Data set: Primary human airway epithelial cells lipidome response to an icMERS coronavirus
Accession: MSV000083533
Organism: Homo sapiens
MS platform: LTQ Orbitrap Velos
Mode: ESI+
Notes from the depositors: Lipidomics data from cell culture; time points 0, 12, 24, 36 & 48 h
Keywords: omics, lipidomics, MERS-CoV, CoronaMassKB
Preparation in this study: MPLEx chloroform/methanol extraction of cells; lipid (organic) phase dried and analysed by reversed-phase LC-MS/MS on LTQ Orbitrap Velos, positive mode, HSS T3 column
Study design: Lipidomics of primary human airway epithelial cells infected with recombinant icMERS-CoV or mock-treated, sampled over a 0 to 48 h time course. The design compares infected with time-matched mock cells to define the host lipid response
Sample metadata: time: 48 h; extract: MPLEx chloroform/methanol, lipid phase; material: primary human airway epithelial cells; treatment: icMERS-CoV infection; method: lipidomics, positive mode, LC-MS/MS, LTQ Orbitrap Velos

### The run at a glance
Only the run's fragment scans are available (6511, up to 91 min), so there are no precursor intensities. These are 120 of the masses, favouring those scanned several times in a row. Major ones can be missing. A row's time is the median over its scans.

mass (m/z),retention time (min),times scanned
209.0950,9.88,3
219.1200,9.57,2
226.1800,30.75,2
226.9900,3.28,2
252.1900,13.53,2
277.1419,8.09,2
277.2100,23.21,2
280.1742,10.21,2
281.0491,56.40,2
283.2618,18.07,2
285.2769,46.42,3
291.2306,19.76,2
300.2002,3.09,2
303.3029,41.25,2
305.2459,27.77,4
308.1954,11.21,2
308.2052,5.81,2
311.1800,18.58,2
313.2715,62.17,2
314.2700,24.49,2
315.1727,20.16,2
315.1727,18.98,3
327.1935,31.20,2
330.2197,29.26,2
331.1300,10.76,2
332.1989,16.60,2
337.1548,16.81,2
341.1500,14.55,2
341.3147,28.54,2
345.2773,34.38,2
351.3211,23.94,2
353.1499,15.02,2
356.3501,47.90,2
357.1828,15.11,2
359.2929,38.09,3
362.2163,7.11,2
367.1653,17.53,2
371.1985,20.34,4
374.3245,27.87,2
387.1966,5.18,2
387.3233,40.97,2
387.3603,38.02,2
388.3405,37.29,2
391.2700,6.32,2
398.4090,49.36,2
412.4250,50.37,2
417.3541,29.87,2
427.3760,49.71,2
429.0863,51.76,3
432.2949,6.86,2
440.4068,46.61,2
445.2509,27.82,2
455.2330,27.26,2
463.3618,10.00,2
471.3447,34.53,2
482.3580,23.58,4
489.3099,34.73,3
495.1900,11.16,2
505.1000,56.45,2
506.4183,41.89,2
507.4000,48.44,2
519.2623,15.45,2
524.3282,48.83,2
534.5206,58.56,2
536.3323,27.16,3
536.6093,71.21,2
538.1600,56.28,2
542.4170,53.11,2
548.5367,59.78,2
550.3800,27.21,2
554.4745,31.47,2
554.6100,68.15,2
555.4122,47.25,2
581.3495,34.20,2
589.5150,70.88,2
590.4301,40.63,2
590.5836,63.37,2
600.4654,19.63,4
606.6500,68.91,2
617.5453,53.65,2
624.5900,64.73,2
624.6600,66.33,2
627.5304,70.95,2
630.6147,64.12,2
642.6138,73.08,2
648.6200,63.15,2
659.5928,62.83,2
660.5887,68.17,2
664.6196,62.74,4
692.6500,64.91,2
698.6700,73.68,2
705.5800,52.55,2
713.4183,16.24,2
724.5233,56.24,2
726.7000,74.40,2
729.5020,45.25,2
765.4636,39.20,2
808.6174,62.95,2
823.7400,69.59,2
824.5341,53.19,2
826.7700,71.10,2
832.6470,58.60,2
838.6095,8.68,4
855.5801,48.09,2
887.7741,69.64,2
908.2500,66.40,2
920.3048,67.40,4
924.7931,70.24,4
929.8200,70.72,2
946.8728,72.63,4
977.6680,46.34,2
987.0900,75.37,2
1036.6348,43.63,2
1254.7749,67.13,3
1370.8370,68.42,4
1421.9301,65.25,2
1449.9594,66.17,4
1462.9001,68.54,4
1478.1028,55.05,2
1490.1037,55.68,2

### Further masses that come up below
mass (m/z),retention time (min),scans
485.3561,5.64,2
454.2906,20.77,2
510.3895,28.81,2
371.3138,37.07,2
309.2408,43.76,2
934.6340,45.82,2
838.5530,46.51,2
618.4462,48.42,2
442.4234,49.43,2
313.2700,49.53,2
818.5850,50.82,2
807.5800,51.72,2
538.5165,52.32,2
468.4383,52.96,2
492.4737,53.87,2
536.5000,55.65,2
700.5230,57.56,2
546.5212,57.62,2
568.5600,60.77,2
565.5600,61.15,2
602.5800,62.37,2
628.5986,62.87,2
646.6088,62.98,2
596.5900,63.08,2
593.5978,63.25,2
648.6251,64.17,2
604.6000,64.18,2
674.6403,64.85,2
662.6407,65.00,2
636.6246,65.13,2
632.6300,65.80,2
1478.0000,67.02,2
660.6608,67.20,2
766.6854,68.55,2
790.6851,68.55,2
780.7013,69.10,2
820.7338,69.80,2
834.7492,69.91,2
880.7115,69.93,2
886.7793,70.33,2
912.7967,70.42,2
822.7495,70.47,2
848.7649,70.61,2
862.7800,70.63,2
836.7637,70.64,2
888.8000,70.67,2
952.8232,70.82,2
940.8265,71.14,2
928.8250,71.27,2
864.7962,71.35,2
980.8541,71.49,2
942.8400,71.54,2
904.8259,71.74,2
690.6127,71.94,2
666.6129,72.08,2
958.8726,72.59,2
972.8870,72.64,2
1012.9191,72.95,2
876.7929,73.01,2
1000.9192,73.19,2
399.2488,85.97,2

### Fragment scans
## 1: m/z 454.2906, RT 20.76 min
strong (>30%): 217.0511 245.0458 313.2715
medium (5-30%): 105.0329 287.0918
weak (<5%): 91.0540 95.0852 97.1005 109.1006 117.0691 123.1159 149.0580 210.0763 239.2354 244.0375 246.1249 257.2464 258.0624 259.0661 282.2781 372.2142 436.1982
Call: LPE 16:0, C21H44NO7P, [M+H]+; lysophosphatidylethanolamine by its class-specific fragments. The spectrum gives chain length, not branching or attachment site.
Annotated peaks: 313.2715: C19H37O3+ | 105.0329: C7H5O+

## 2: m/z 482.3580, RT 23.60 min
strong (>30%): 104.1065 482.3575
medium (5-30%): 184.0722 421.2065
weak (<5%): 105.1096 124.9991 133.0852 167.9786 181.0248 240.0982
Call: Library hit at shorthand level: LPC O-16:0 | C24H52NO6P | [M+H]+. Alternative with the same formula: PC O-16:0. Class: ether lysophosphatidylcholine.
Annotated peaks: 482.3575: C24H53NO6P+ precursor | 240.0982: C8H19NO5P+ | 184.0722: C5H15NO4P+ | 181.0248: C5H10O5P+ | 124.9991: C2H6O4P+ | 104.1065: C5H14NO+

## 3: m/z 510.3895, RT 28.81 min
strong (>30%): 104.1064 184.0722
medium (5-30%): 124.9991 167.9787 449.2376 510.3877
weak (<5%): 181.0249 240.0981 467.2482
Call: C26H56NO6P, seen as [M+H]+: LPC O-18:0. The spectrum gives chain length, not branching or attachment site.
Annotated peaks: 510.3877: C26H57NO6P+ precursor | 240.0981: C8H19NO5P+ | 184.0722: C5H15NO4P+ | 181.0249: C5H10O5P+ | 124.9991: C2H6O4P+ | 104.1064: C5H14NO+

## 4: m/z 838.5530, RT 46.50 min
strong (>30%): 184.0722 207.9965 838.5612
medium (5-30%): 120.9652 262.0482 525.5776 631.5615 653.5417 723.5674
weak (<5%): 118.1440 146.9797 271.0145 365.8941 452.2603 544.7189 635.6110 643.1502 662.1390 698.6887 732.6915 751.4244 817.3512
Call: A weak lead: PS 40:5, C46H80NO10P, [M+H]+. A better scan would help confirm this.
Annotated peaks: 838.5612: C46H81NO10P+ precursor | 723.5674: C43H80O6P+ | 631.5615: C41H75O4+ | 271.0145: C14H8O4P+ | 184.0722: C5H15NO4P+

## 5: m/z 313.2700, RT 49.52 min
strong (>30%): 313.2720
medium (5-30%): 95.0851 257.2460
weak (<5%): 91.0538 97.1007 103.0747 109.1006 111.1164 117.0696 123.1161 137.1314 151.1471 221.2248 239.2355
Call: Probably MG 16:0, C19H38O4, as [M+H-H2O]+.
Annotated peaks: 313.2720: C19H37O3+ precursor | 257.2460: C16H33O2+ loss of C3H4O | 239.2355: C16H31O+ loss of C3H6O2 | 221.2248: C16H29+ loss of C3H8O3 | 151.1471: C11H19+ | 137.1314: C10H17+ | 123.1161: C9H15+ | 117.0696: C9H9+ | 111.1164: C8H15+ | 109.1006: C8H13+ | 103.0747: C5H11O2+ | 97.1007: C7H13+ | 95.0851: C7H11+ | 91.0538: C7H7+

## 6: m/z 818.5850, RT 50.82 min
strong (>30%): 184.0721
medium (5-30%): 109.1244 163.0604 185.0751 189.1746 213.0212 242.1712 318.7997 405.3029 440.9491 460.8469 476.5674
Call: Probably PC 36:2;O2, C44H84NO10P, as [M+H]+.
Annotated peaks: 184.0721: C5H15NO4P+

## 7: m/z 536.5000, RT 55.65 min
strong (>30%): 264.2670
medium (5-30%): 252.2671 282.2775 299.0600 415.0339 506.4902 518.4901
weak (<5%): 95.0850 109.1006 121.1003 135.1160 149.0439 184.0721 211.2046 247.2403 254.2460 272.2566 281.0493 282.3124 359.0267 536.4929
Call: The fragments point to ceramide: Cer 18:1;O2/16:1, C34H65NO3, [M+H]+. Double-bond positions are not determined.
Annotated peaks: 518.4901: C34H64NO2+ loss of H2O | 506.4902: C33H64NO2+ loss of CH2O | 282.2775: C18H36NO+ | 272.2566: C16H34NO2+ | 264.2670: C18H34N+ | 252.2671: C17H34N+

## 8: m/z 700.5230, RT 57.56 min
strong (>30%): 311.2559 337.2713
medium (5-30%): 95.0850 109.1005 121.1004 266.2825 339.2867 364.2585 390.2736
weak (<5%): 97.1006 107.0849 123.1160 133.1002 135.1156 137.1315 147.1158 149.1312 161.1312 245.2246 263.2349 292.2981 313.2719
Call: PE O-34:3, C39H74NO7P, [M+H]+ (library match). Class: ether phosphatidylethanolamine.
Annotated peaks: 364.2585: C18H39NO4P+ | 339.2867: C21H39O3+ | 337.2713: C21H37O3+ | 313.2719: C19H37O3+ | 311.2559: C19H35O3+ | 266.2825: C18H36N+ | 263.2349: C18H31O+ | 245.2246: C18H29+ | 161.1312: C12H17+ | 149.1312: C11H17+ | 147.1158: C11H15+ | 137.1315: C10H17+ | 135.1156: C10H15+ | 133.1002: C10H13+ | 123.1160: C9H15+ | 121.1004: C9H13+ | 109.1005: C8H13+ | 107.0849: C8H11+ | 97.1006: C7H13+ | 95.0850: C7H11+

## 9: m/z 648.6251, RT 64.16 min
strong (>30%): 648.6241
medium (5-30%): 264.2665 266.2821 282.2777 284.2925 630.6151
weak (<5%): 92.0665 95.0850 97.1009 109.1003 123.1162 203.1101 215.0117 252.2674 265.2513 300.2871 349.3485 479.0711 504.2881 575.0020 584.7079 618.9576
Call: ceramide; Cer 18:1;O2/24:1; C42H81NO3; [M+H]+. Double-bond positions are not determined.
Annotated peaks: 648.6241: C42H82NO3+ precursor | 630.6151: C42H80NO2+ loss of H2O | 300.2871: C18H38NO2+ | 284.2925: C18H38NO+ | 282.2777: C18H36NO+ | 266.2821: C18H36N+ | 265.2513: C18H33O+ | 264.2665: C18H34N+ | 252.2674: C17H34N+ | 123.1162: C9H15+ | 109.1003: C8H13+ | 97.1009: C7H13+ | 95.0850: C7H11+

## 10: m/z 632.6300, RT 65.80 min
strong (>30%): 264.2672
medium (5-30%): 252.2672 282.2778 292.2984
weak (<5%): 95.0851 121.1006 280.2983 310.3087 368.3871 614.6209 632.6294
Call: Fragments are those of a ceramide. Mass fits Cer 18:1;O2/24:0, C42H83NO3, as [M+H-H2O]+.
Annotated peaks: 632.6294: C42H82NO2+ precursor | 292.2984: C20H38N+ | 282.2778: C18H36NO+ | 264.2672: C18H34N+ | 252.2672: C17H34N+

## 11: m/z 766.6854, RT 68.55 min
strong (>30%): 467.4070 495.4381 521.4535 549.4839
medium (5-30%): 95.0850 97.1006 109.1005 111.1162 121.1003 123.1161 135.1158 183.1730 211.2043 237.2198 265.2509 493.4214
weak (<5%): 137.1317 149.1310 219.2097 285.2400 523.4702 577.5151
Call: triacylglycerol; TG 44:1; C47H88O6; [M+NH4]+. Sum composition; the individual chains are not resolved.
Annotated peaks: 577.5151: C37H69O4+ | 549.4839: C35H65O4+ | 521.4535: C33H61O4+ | 495.4381: C31H59O4+ | 493.4214: C31H57O4+ | 467.4070: C29H55O4+ | 265.2509: C18H33O+ | 237.2198: C16H29O+ | 211.2043: C14H27O+ | 183.1730: C12H23O+ | 137.1317: C10H17+ | 135.1158: C10H15+ | 123.1161: C9H15+ | 121.1003: C9H13+ | 111.1162: C8H15+ | 109.1005: C8H13+ | 97.1006: C7H13+ | 95.0850: C7H11+

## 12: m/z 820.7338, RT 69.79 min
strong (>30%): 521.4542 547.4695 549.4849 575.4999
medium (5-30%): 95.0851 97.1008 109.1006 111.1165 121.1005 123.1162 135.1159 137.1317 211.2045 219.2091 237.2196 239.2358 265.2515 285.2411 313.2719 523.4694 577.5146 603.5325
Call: Level 3: TG 48:2 | C51H94O6 | [M+NH4]+.
Annotated peaks: 603.5325: C39H71O4+ | 577.5146: C37H69O4+ | 575.4999: C37H67O4+ | 549.4849: C35H65O4+ | 547.4695: C35H63O4+ | 523.4694: C33H63O4+ | 521.4542: C33H61O4+ | 313.2719: C19H37O3+ | 285.2411: C17H33O3+ | 265.2515: C18H33O+ | 239.2358: C16H31O+ | 237.2196: C16H29O+ | 219.2091: C16H27+ | 211.2045: C14H27O+ | 137.1317: C10H17+ | 135.1159: C10H15+ | 123.1162: C9H15+ | 121.1005: C9H13+ | 111.1165: C8H15+ | 109.1006: C8H13+ | 97.1008: C7H13+ | 95.0851: C7H11+

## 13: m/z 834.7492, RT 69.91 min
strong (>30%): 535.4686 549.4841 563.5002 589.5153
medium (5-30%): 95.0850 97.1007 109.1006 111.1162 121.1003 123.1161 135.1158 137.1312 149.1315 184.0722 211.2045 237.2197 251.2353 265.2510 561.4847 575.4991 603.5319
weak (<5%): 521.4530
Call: triacylglycerol; TG 49:2; C52H96O6; [M+NH4]+. Only the total of carbons and double bonds is known.
Annotated peaks: 603.5319: C39H71O4+ | 589.5153: C38H69O4+ | 575.4991: C37H67O4+ | 563.5002: C36H67O4+ | 561.4847: C36H65O4+ | 549.4841: C35H65O4+ | 535.4686: C34H63O4+ | 521.4530: C33H61O4+ | 265.2510: C18H33O+ | 251.2353: C17H31O+ | 237.2197: C16H29O+ | 211.2045: C14H27O+ | 149.1315: C11H17+ | 137.1312: C10H17+ | 135.1158: C10H15+ | 123.1161: C9H15+ | 121.1003: C9H13+ | 111.1162: C8H15+ | 109.1006: C8H13+ | 97.1007: C7H13+ | 95.0850: C7H11+

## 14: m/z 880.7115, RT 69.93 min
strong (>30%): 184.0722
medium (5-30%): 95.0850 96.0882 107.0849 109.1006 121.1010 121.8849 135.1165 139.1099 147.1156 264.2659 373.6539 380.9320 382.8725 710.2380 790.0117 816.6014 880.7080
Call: [M+H]+ of PC O-44:4, C52H98NO7P (rule-based lipid annotation). Sum composition; the individual chains are not resolved.
Annotated peaks: 880.7080: C52H99NO7P+ precursor | 264.2659: C18H34N+ | 184.0722: C5H15NO4P+ | 147.1156: C11H15+ | 135.1165: C10H15+ | 121.1010: C9H13+ | 109.1006: C8H13+ | 107.0849: C8H11+ | 95.0850: C7H11+

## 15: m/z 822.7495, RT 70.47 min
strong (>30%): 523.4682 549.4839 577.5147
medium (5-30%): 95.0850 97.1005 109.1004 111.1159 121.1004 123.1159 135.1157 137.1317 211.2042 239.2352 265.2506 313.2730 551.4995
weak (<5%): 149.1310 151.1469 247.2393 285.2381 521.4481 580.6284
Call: Level 3: TG 48:1 | C51H96O6 | [M+NH4]+. Only the total of carbons and double bonds is known.
Annotated peaks: 577.5147: C37H69O4+ | 551.4995: C35H67O4+ | 549.4839: C35H65O4+ | 523.4682: C33H63O4+ | 313.2730: C19H37O3+ | 265.2506: C18H33O+ | 239.2352: C16H31O+ | 211.2042: C14H27O+ | 137.1317: C10H17+ | 135.1157: C10H15+ | 123.1159: C9H15+ | 121.1004: C9H13+ | 111.1159: C8H15+ | 109.1004: C8H13+ | 97.1005: C7H13+ | 95.0850: C7H11+

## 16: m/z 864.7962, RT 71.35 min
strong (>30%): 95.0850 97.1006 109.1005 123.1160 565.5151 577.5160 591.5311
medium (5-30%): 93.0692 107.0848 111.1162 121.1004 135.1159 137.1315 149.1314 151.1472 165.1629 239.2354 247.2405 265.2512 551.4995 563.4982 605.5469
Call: Level 3: TG 51:1 | C54H102O6 | [M+NH4]+.
Annotated peaks: 605.5469: C39H73O4+ | 591.5311: C38H71O4+ | 577.5160: C37H69O4+ | 565.5151: C36H69O4+ | 563.4982: C36H67O4+ | 551.4995: C35H67O4+ | 265.2512: C18H33O+ | 247.2405: C18H31+ | 239.2354: C16H31O+ | 165.1629: C12H21+ | 151.1472: C11H19+ | 149.1314: C11H17+ | 137.1315: C10H17+ | 135.1159: C10H15+ | 123.1160: C9H15+ | 121.1004: C9H13+ | 111.1162: C8H15+ | 109.1005: C8H13+ | 107.0848: C8H11+ | 97.1006: C7H13+ | 95.0850: C7H11+ | 93.0692: C7H9+

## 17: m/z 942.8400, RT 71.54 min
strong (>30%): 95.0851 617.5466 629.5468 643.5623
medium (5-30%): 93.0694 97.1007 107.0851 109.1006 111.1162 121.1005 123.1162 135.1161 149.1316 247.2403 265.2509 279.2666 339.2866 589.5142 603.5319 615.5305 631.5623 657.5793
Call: triacylglycerol; TG 57:4; C60H108O6; [M+NH4]+. Only the total of carbons and double bonds is known.
Annotated peaks: 657.5793: C43H77O4+ | 643.5623: C42H75O4+ | 631.5623: C41H75O4+ | 629.5468: C41H73O4+ | 617.5466: C40H73O4+ | 615.5305: C40H71O4+ | 603.5319: C39H71O4+ | 589.5142: C38H69O4+ | 339.2866: C21H39O3+ | 279.2666: C19H35O+ | 265.2509: C18H33O+ | 247.2403: C18H31+ | 149.1316: C11H17+ | 135.1161: C10H15+ | 123.1162: C9H15+ | 121.1005: C9H13+ | 111.1162: C8H15+ | 109.1006: C8H13+ | 107.0851: C8H11+ | 97.1007: C7H13+ | 95.0851: C7H11+ | 93.0694: C7H9+

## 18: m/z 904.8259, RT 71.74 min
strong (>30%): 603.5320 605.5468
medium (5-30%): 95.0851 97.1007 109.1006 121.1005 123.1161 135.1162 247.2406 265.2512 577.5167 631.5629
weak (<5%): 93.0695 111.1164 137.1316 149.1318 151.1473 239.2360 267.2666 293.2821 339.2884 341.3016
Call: [M+NH4]+ of TG 54:2, C57H106O6 (rule-based lipid annotation). Sum composition; the individual chains are not resolved.
Annotated peaks: 631.5629: C41H75O4+ | 605.5468: C39H73O4+ | 603.5320: C39H71O4+ | 577.5167: C37H69O4+ | 265.2512: C18H33O+ | 247.2406: C18H31+ | 135.1162: C10H15+ | 123.1161: C9H15+ | 121.1005: C9H13+ | 111.1164: C8H15+ | 109.1006: C8H13+ | 97.1007: C7H13+ | 95.0851: C7H11+

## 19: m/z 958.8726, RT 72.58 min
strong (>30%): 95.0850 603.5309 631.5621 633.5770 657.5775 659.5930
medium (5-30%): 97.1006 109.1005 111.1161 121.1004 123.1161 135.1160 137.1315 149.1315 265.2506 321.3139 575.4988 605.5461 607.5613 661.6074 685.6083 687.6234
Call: Level 3: TG 58:3 | C61H112O6 | [M+NH4]+. Sum composition; the individual chains are not resolved.
Annotated peaks: 687.6234: C45H83O4+ | 685.6083: C45H81O4+ | 661.6074: C43H81O4+ | 659.5930: C43H79O4+ | 657.5775: C43H77O4+ | 633.5770: C41H77O4+ | 631.5621: C41H75O4+ | 607.5613: C39H75O4+ | 605.5461: C39H73O4+ | 603.5309: C39H71O4+ | 575.4988: C37H67O4+ | 321.3139: C22H41O+ | 265.2506: C18H33O+ | 149.1315: C11H17+ | 137.1315: C10H17+ | 135.1160: C10H15+ | 123.1161: C9H15+ | 121.1004: C9H13+ | 111.1161: C8H15+ | 109.1005: C8H13+ | 97.1006: C7H13+ | 95.0850: C7H11+

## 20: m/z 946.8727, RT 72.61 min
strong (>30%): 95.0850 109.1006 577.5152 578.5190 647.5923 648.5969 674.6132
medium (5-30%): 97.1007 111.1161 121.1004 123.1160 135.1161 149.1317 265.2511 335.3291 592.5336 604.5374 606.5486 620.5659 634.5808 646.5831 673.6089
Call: Level 3: TG 57:2 | C60H112O6 | [M+NH4]+.
Annotated peaks: 674.6132: C44H82O4+• | 673.6089: C44H81O4+ | 647.5923: C42H79O4+ | 646.5831: C42H78O4+• | 577.5152: C37H69O4+ | 335.3291: C23H43O+ | 265.2511: C18H33O+ | 149.1317: C11H17+ | 135.1161: C10H15+ | 123.1160: C9H15+ | 121.1004: C9H13+ | 111.1161: C8H15+ | 109.1006: C8H13+ | 97.1007: C7H13+ | 95.0850: C7H11+

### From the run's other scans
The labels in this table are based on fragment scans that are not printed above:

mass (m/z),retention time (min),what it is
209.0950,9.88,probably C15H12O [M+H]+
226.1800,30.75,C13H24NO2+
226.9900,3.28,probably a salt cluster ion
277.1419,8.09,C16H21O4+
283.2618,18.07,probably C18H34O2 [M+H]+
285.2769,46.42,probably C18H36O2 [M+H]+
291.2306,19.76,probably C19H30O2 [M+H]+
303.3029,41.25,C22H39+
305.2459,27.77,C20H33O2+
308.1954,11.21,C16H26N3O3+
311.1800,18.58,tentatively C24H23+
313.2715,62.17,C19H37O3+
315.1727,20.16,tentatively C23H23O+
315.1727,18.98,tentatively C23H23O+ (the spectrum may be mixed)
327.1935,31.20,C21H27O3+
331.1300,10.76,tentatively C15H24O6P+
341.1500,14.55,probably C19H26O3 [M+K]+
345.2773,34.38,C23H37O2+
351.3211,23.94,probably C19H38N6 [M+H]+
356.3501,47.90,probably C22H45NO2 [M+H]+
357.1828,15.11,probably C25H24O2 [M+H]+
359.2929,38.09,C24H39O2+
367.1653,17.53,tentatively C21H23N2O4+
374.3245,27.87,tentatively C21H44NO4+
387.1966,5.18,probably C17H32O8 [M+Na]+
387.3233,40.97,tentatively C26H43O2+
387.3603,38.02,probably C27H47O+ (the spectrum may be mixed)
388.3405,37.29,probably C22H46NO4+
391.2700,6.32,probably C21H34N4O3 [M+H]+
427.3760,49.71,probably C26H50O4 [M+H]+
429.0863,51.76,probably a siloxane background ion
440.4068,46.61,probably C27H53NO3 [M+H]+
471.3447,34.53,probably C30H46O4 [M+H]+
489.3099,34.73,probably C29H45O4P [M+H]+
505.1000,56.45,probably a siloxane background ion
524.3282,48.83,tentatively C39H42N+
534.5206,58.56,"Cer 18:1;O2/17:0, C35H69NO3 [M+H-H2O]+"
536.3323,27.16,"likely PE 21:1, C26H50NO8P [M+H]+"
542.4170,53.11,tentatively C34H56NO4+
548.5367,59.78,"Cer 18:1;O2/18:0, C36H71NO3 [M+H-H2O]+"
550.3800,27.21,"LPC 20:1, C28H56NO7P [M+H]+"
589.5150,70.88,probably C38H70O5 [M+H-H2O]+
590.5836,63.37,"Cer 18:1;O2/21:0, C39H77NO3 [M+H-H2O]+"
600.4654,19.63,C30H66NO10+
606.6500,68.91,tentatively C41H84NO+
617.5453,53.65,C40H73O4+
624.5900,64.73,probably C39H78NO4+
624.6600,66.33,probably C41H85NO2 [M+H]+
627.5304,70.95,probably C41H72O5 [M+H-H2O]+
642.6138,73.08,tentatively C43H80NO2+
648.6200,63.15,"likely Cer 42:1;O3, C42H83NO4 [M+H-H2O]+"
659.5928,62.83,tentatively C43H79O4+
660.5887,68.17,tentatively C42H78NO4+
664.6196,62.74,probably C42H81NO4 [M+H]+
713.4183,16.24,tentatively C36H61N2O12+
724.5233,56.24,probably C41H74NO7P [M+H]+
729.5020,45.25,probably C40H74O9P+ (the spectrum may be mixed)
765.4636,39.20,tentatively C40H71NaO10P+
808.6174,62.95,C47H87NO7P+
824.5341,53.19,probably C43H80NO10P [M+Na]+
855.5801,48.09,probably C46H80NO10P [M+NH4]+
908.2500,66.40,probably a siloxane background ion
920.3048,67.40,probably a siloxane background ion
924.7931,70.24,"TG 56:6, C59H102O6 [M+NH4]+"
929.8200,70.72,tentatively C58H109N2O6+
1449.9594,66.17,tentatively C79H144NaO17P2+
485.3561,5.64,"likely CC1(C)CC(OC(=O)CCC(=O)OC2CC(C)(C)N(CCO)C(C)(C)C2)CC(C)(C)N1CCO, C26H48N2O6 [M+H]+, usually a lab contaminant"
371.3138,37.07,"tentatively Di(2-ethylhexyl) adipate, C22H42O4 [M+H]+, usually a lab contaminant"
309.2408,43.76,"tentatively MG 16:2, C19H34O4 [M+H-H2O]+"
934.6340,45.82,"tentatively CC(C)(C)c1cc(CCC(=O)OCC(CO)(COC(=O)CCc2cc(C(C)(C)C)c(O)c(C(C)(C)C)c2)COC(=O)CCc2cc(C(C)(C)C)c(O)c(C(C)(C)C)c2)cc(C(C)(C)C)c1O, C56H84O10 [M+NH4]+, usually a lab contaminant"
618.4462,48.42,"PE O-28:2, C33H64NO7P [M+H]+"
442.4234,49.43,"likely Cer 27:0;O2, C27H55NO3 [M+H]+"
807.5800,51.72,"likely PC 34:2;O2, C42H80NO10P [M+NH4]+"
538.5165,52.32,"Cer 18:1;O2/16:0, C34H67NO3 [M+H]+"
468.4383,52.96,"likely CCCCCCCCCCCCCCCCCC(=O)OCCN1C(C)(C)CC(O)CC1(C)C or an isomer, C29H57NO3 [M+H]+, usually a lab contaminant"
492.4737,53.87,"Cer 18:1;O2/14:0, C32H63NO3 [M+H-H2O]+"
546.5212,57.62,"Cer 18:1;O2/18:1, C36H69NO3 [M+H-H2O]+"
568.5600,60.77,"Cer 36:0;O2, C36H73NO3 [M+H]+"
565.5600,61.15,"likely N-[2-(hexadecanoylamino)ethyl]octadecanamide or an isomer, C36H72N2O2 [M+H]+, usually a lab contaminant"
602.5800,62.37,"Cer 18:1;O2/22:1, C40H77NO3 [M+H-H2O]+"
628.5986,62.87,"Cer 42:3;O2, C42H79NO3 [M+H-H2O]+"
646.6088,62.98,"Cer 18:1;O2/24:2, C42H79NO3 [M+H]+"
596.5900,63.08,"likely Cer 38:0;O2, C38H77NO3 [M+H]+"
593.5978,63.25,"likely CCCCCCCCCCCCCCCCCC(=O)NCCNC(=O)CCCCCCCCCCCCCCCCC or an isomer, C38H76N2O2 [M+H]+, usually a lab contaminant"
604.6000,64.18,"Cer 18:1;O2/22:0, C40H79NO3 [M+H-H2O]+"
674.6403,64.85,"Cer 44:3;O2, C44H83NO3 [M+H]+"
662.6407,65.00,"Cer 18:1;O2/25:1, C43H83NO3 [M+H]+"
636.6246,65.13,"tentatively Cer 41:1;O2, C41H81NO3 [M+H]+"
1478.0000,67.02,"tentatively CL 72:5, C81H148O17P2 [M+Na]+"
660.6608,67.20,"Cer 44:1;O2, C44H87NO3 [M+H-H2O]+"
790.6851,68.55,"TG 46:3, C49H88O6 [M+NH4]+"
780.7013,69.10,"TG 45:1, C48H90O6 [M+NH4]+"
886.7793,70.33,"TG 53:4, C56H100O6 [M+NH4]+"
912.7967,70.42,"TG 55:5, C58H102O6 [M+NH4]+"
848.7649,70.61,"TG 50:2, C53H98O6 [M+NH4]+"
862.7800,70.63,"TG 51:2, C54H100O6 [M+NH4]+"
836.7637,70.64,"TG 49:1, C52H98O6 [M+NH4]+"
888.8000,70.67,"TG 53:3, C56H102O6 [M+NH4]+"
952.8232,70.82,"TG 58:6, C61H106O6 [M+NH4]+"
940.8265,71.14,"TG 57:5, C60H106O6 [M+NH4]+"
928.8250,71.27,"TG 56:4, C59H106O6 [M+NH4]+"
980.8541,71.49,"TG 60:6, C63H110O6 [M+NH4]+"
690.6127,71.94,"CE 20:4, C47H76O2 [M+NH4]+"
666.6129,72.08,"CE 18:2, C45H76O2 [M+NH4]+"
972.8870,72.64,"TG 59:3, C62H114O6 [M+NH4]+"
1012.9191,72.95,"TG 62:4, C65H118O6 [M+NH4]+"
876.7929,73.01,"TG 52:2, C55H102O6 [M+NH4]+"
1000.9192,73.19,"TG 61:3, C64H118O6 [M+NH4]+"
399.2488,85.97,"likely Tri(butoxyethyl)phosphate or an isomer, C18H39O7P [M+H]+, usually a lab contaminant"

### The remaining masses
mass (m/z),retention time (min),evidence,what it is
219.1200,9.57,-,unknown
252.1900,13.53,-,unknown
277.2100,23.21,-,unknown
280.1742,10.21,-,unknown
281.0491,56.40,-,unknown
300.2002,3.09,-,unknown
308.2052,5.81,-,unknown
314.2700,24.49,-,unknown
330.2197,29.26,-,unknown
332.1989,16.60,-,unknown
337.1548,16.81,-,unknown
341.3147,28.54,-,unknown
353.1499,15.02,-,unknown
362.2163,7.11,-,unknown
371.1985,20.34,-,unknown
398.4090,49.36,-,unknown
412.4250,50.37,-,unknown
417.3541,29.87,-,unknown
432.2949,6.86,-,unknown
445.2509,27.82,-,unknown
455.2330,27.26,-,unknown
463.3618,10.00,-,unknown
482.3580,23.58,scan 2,"putatively LPC O-16:0 or an isomer, C24H52NO6P [M+H]+"
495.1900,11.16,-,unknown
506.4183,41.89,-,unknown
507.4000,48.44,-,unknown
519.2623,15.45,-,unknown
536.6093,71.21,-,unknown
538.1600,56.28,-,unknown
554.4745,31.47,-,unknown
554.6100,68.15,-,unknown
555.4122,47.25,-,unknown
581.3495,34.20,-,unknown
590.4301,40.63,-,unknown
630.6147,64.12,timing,probably [M+H-H2O]+ of the molecule that gives 648.6251 (Cer 18:1;O2/24:1)
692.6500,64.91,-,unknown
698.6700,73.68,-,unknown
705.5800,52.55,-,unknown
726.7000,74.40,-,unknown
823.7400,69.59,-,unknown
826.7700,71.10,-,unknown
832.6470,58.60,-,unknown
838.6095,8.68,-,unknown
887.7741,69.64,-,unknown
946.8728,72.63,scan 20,"TG 57:2, C60H112O6 [M+NH4]+"
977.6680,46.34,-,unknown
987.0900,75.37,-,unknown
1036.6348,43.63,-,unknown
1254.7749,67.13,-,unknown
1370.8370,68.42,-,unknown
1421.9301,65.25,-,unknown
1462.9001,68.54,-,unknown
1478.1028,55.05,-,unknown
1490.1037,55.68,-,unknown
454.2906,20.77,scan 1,"LPE 16:0, C21H44NO7P [M+H]+"
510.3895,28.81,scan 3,"putatively LPC O-18:0, C26H56NO6P [M+H]+"
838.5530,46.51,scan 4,"tentatively PS 40:5, C46H80NO10P [M+H]+"
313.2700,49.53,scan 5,"likely MG 16:0, C19H38O4 [M+H-H2O]+"
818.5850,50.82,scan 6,"likely PC 36:2;O2, C44H84NO10P [M+H]+"
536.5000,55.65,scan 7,"Cer 18:1;O2/16:1, C34H65NO3 [M+H]+"
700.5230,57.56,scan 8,"putatively PE O-34:3, C39H74NO7P [M+H]+"
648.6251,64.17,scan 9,"Cer 18:1;O2/24:1, C42H81NO3 [M+H]+"
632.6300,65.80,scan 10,"Cer 18:1;O2/24:0, C42H83NO3 [M+H-H2O]+"
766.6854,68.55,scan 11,"TG 44:1, C47H88O6 [M+NH4]+"
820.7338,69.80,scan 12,"TG 48:2, C51H94O6 [M+NH4]+"
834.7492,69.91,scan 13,"TG 49:2, C52H96O6 [M+NH4]+"
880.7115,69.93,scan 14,"PC O-44:4, C52H98NO7P [M+H]+"
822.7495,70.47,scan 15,"TG 48:1, C51H96O6 [M+NH4]+"
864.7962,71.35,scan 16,"TG 51:1, C54H102O6 [M+NH4]+"
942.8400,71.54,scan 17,"TG 57:4, C60H108O6 [M+NH4]+"
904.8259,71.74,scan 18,"TG 54:2, C57H106O6 [M+NH4]+"
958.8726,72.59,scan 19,"TG 58:3, C61H112O6 [M+NH4]+"

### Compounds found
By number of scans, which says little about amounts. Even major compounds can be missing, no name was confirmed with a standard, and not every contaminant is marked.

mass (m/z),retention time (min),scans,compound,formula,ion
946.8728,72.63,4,TG 57:2,C60H112O6,[M+NH4]+
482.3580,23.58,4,putatively LPC O-16:0 or an isomer,C24H52NO6P,[M+H]+
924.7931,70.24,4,TG 56:6,C59H102O6,[M+NH4]+
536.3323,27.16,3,likely PE 21:1,C26H50NO8P,[M+H]+
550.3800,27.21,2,LPC 20:1,C28H56NO7P,[M+H]+
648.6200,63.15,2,likely Cer 42:1;O3,C42H83NO4,[M+H-H2O]+
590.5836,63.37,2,Cer 18:1;O2/21:0,C39H77NO3,[M+H-H2O]+
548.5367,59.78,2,Cer 18:1;O2/18:0,C36H71NO3,[M+H-H2O]+
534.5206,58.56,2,Cer 18:1;O2/17:0,C35H69NO3,[M+H-H2O]+
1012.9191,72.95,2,TG 62:4,C65H118O6,[M+NH4]+
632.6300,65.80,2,Cer 18:1;O2/24:0,C42H83NO3,[M+H-H2O]+
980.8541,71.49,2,TG 60:6,C63H110O6,[M+NH4]+
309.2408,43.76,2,tentatively MG 16:2,C19H34O4,[M+H-H2O]+
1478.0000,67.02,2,tentatively CL 72:5,C81H148O17P2,[M+Na]+
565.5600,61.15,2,"likely N-[2-(hexadecanoylamino)ethyl]octadecanamide or an isomer, usually a lab contaminant",C36H72N2O2,[M+H]+
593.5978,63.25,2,"likely CCCCCCCCCCCCCCCCCC(=O)NCCNC(=O)CCCCCCCCCCCCCCCCC or an isomer, usually a lab contaminant",C38H76N2O2,[M+H]+
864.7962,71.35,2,TG 51:1,C54H102O6,[M+NH4]+
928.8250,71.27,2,TG 56:4,C59H106O6,[M+NH4]+
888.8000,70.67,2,TG 53:3,C56H102O6,[M+NH4]+
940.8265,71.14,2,TG 57:5,C60H106O6,[M+NH4]+
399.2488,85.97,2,"likely Tri(butoxyethyl)phosphate or an isomer, usually a lab contaminant",C18H39O7P,[M+H]+
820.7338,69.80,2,TG 48:2,C51H94O6,[M+NH4]+
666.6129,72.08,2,CE 18:2,C45H76O2,[M+NH4]+
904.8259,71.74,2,TG 54:2,C57H106O6,[M+NH4]+
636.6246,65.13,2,tentatively Cer 41:1;O2,C41H81NO3,[M+H]+
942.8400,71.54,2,TG 57:4,C60H108O6,[M+NH4]+
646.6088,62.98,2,Cer 18:1;O2/24:2,C42H79NO3,[M+H]+
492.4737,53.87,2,Cer 18:1;O2/14:0,C32H63NO3,[M+H-H2O]+
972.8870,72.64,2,TG 59:3,C62H114O6,[M+NH4]+
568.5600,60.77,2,Cer 36:0;O2,C36H73NO3,[M+H]+
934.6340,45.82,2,"tentatively CC(C)(C)c1cc(CCC(=O)OCC(CO)(COC(=O)CCc2cc(C(C)(C)C)c(O)c(C(C)(C)C)c2)COC(=O)CCc2cc(C(C)(C)C)c(O)c(C(C)(C)C)c2)cc(C(C)(C)C)c1O, usually a lab contaminant",C56H84O10,[M+NH4]+
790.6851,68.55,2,TG 46:3,C49H88O6,[M+NH4]+
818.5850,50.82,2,likely PC 36:2;O2,C44H84NO10P,[M+H]+
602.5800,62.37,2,Cer 18:1;O2/22:1,C40H77NO3,[M+H-H2O]+
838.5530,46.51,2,tentatively PS 40:5,C46H80NO10P,[M+H]+
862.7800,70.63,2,TG 51:2,C54H100O6,[M+NH4]+
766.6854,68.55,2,TG 44:1,C47H88O6,[M+NH4]+
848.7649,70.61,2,TG 50:2,C53H98O6,[M+NH4]+
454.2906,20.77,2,LPE 16:0,C21H44NO7P,[M+H]+
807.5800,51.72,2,likely PC 34:2;O2,C42H80NO10P,[M+NH4]+
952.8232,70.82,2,TG 58:6,C61H106O6,[M+NH4]+
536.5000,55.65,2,Cer 18:1;O2/16:1,C34H65NO3,[M+H]+
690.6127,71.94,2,CE 20:4,C47H76O2,[M+NH4]+
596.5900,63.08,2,likely Cer 38:0;O2,C38H77NO3,[M+H]+
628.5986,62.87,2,Cer 42:3;O2,C42H79NO3,[M+H-H2O]+
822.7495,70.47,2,TG 48:1,C51H96O6,[M+NH4]+
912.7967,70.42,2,TG 55:5,C58H102O6,[M+NH4]+
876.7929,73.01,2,TG 52:2,C55H102O6,[M+NH4]+
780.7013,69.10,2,TG 45:1,C48H90O6,[M+NH4]+
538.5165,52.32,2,Cer 18:1;O2/16:0,C34H67NO3,[M+H]+
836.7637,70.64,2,TG 49:1,C52H98O6,[M+NH4]+
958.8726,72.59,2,TG 58:3,C61H112O6,[M+NH4]+
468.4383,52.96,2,"likely CCCCCCCCCCCCCCCCCC(=O)OCCN1C(C)(C)CC(O)CC1(C)C or an isomer, usually a lab contaminant",C29H57NO3,[M+H]+
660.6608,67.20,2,Cer 44:1;O2,C44H87NO3,[M+H-H2O]+
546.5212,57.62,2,Cer 18:1;O2/18:1,C36H69NO3,[M+H-H2O]+
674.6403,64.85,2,Cer 44:3;O2,C44H83NO3,[M+H]+
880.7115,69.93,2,PC O-44:4,C52H98NO7P,[M+H]+
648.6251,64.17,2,Cer 18:1;O2/24:1,C42H81NO3,[M+H]+
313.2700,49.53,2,likely MG 16:0,C19H38O4,[M+H-H2O]+
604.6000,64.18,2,Cer 18:1;O2/22:0,C40H79NO3,[M+H-H2O]+
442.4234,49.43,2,likely Cer 27:0;O2,C27H55NO3,[M+H]+
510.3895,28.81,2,putatively LPC O-18:0,C26H56NO6P,[M+H]+
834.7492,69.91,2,TG 49:2,C52H96O6,[M+NH4]+
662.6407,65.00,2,Cer 18:1;O2/25:1,C43H83NO3,[M+H]+
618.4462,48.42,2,PE O-28:2,C33H64NO7P,[M+H]+
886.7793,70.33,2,TG 53:4,C56H100O6,[M+NH4]+
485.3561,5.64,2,"likely CC1(C)CC(OC(=O)CCC(=O)OC2CC(C)(C)N(CCO)C(C)(C)C2)CC(C)(C)N1CCO, usually a lab contaminant",C26H48N2O6,[M+H]+
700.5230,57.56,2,putatively PE O-34:3,C39H74NO7P,[M+H]+
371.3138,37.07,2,"tentatively Di(2-ethylhexyl) adipate, usually a lab contaminant",C22H42O4,[M+H]+
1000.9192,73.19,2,TG 61:3,C64H118O6,[M+NH4]+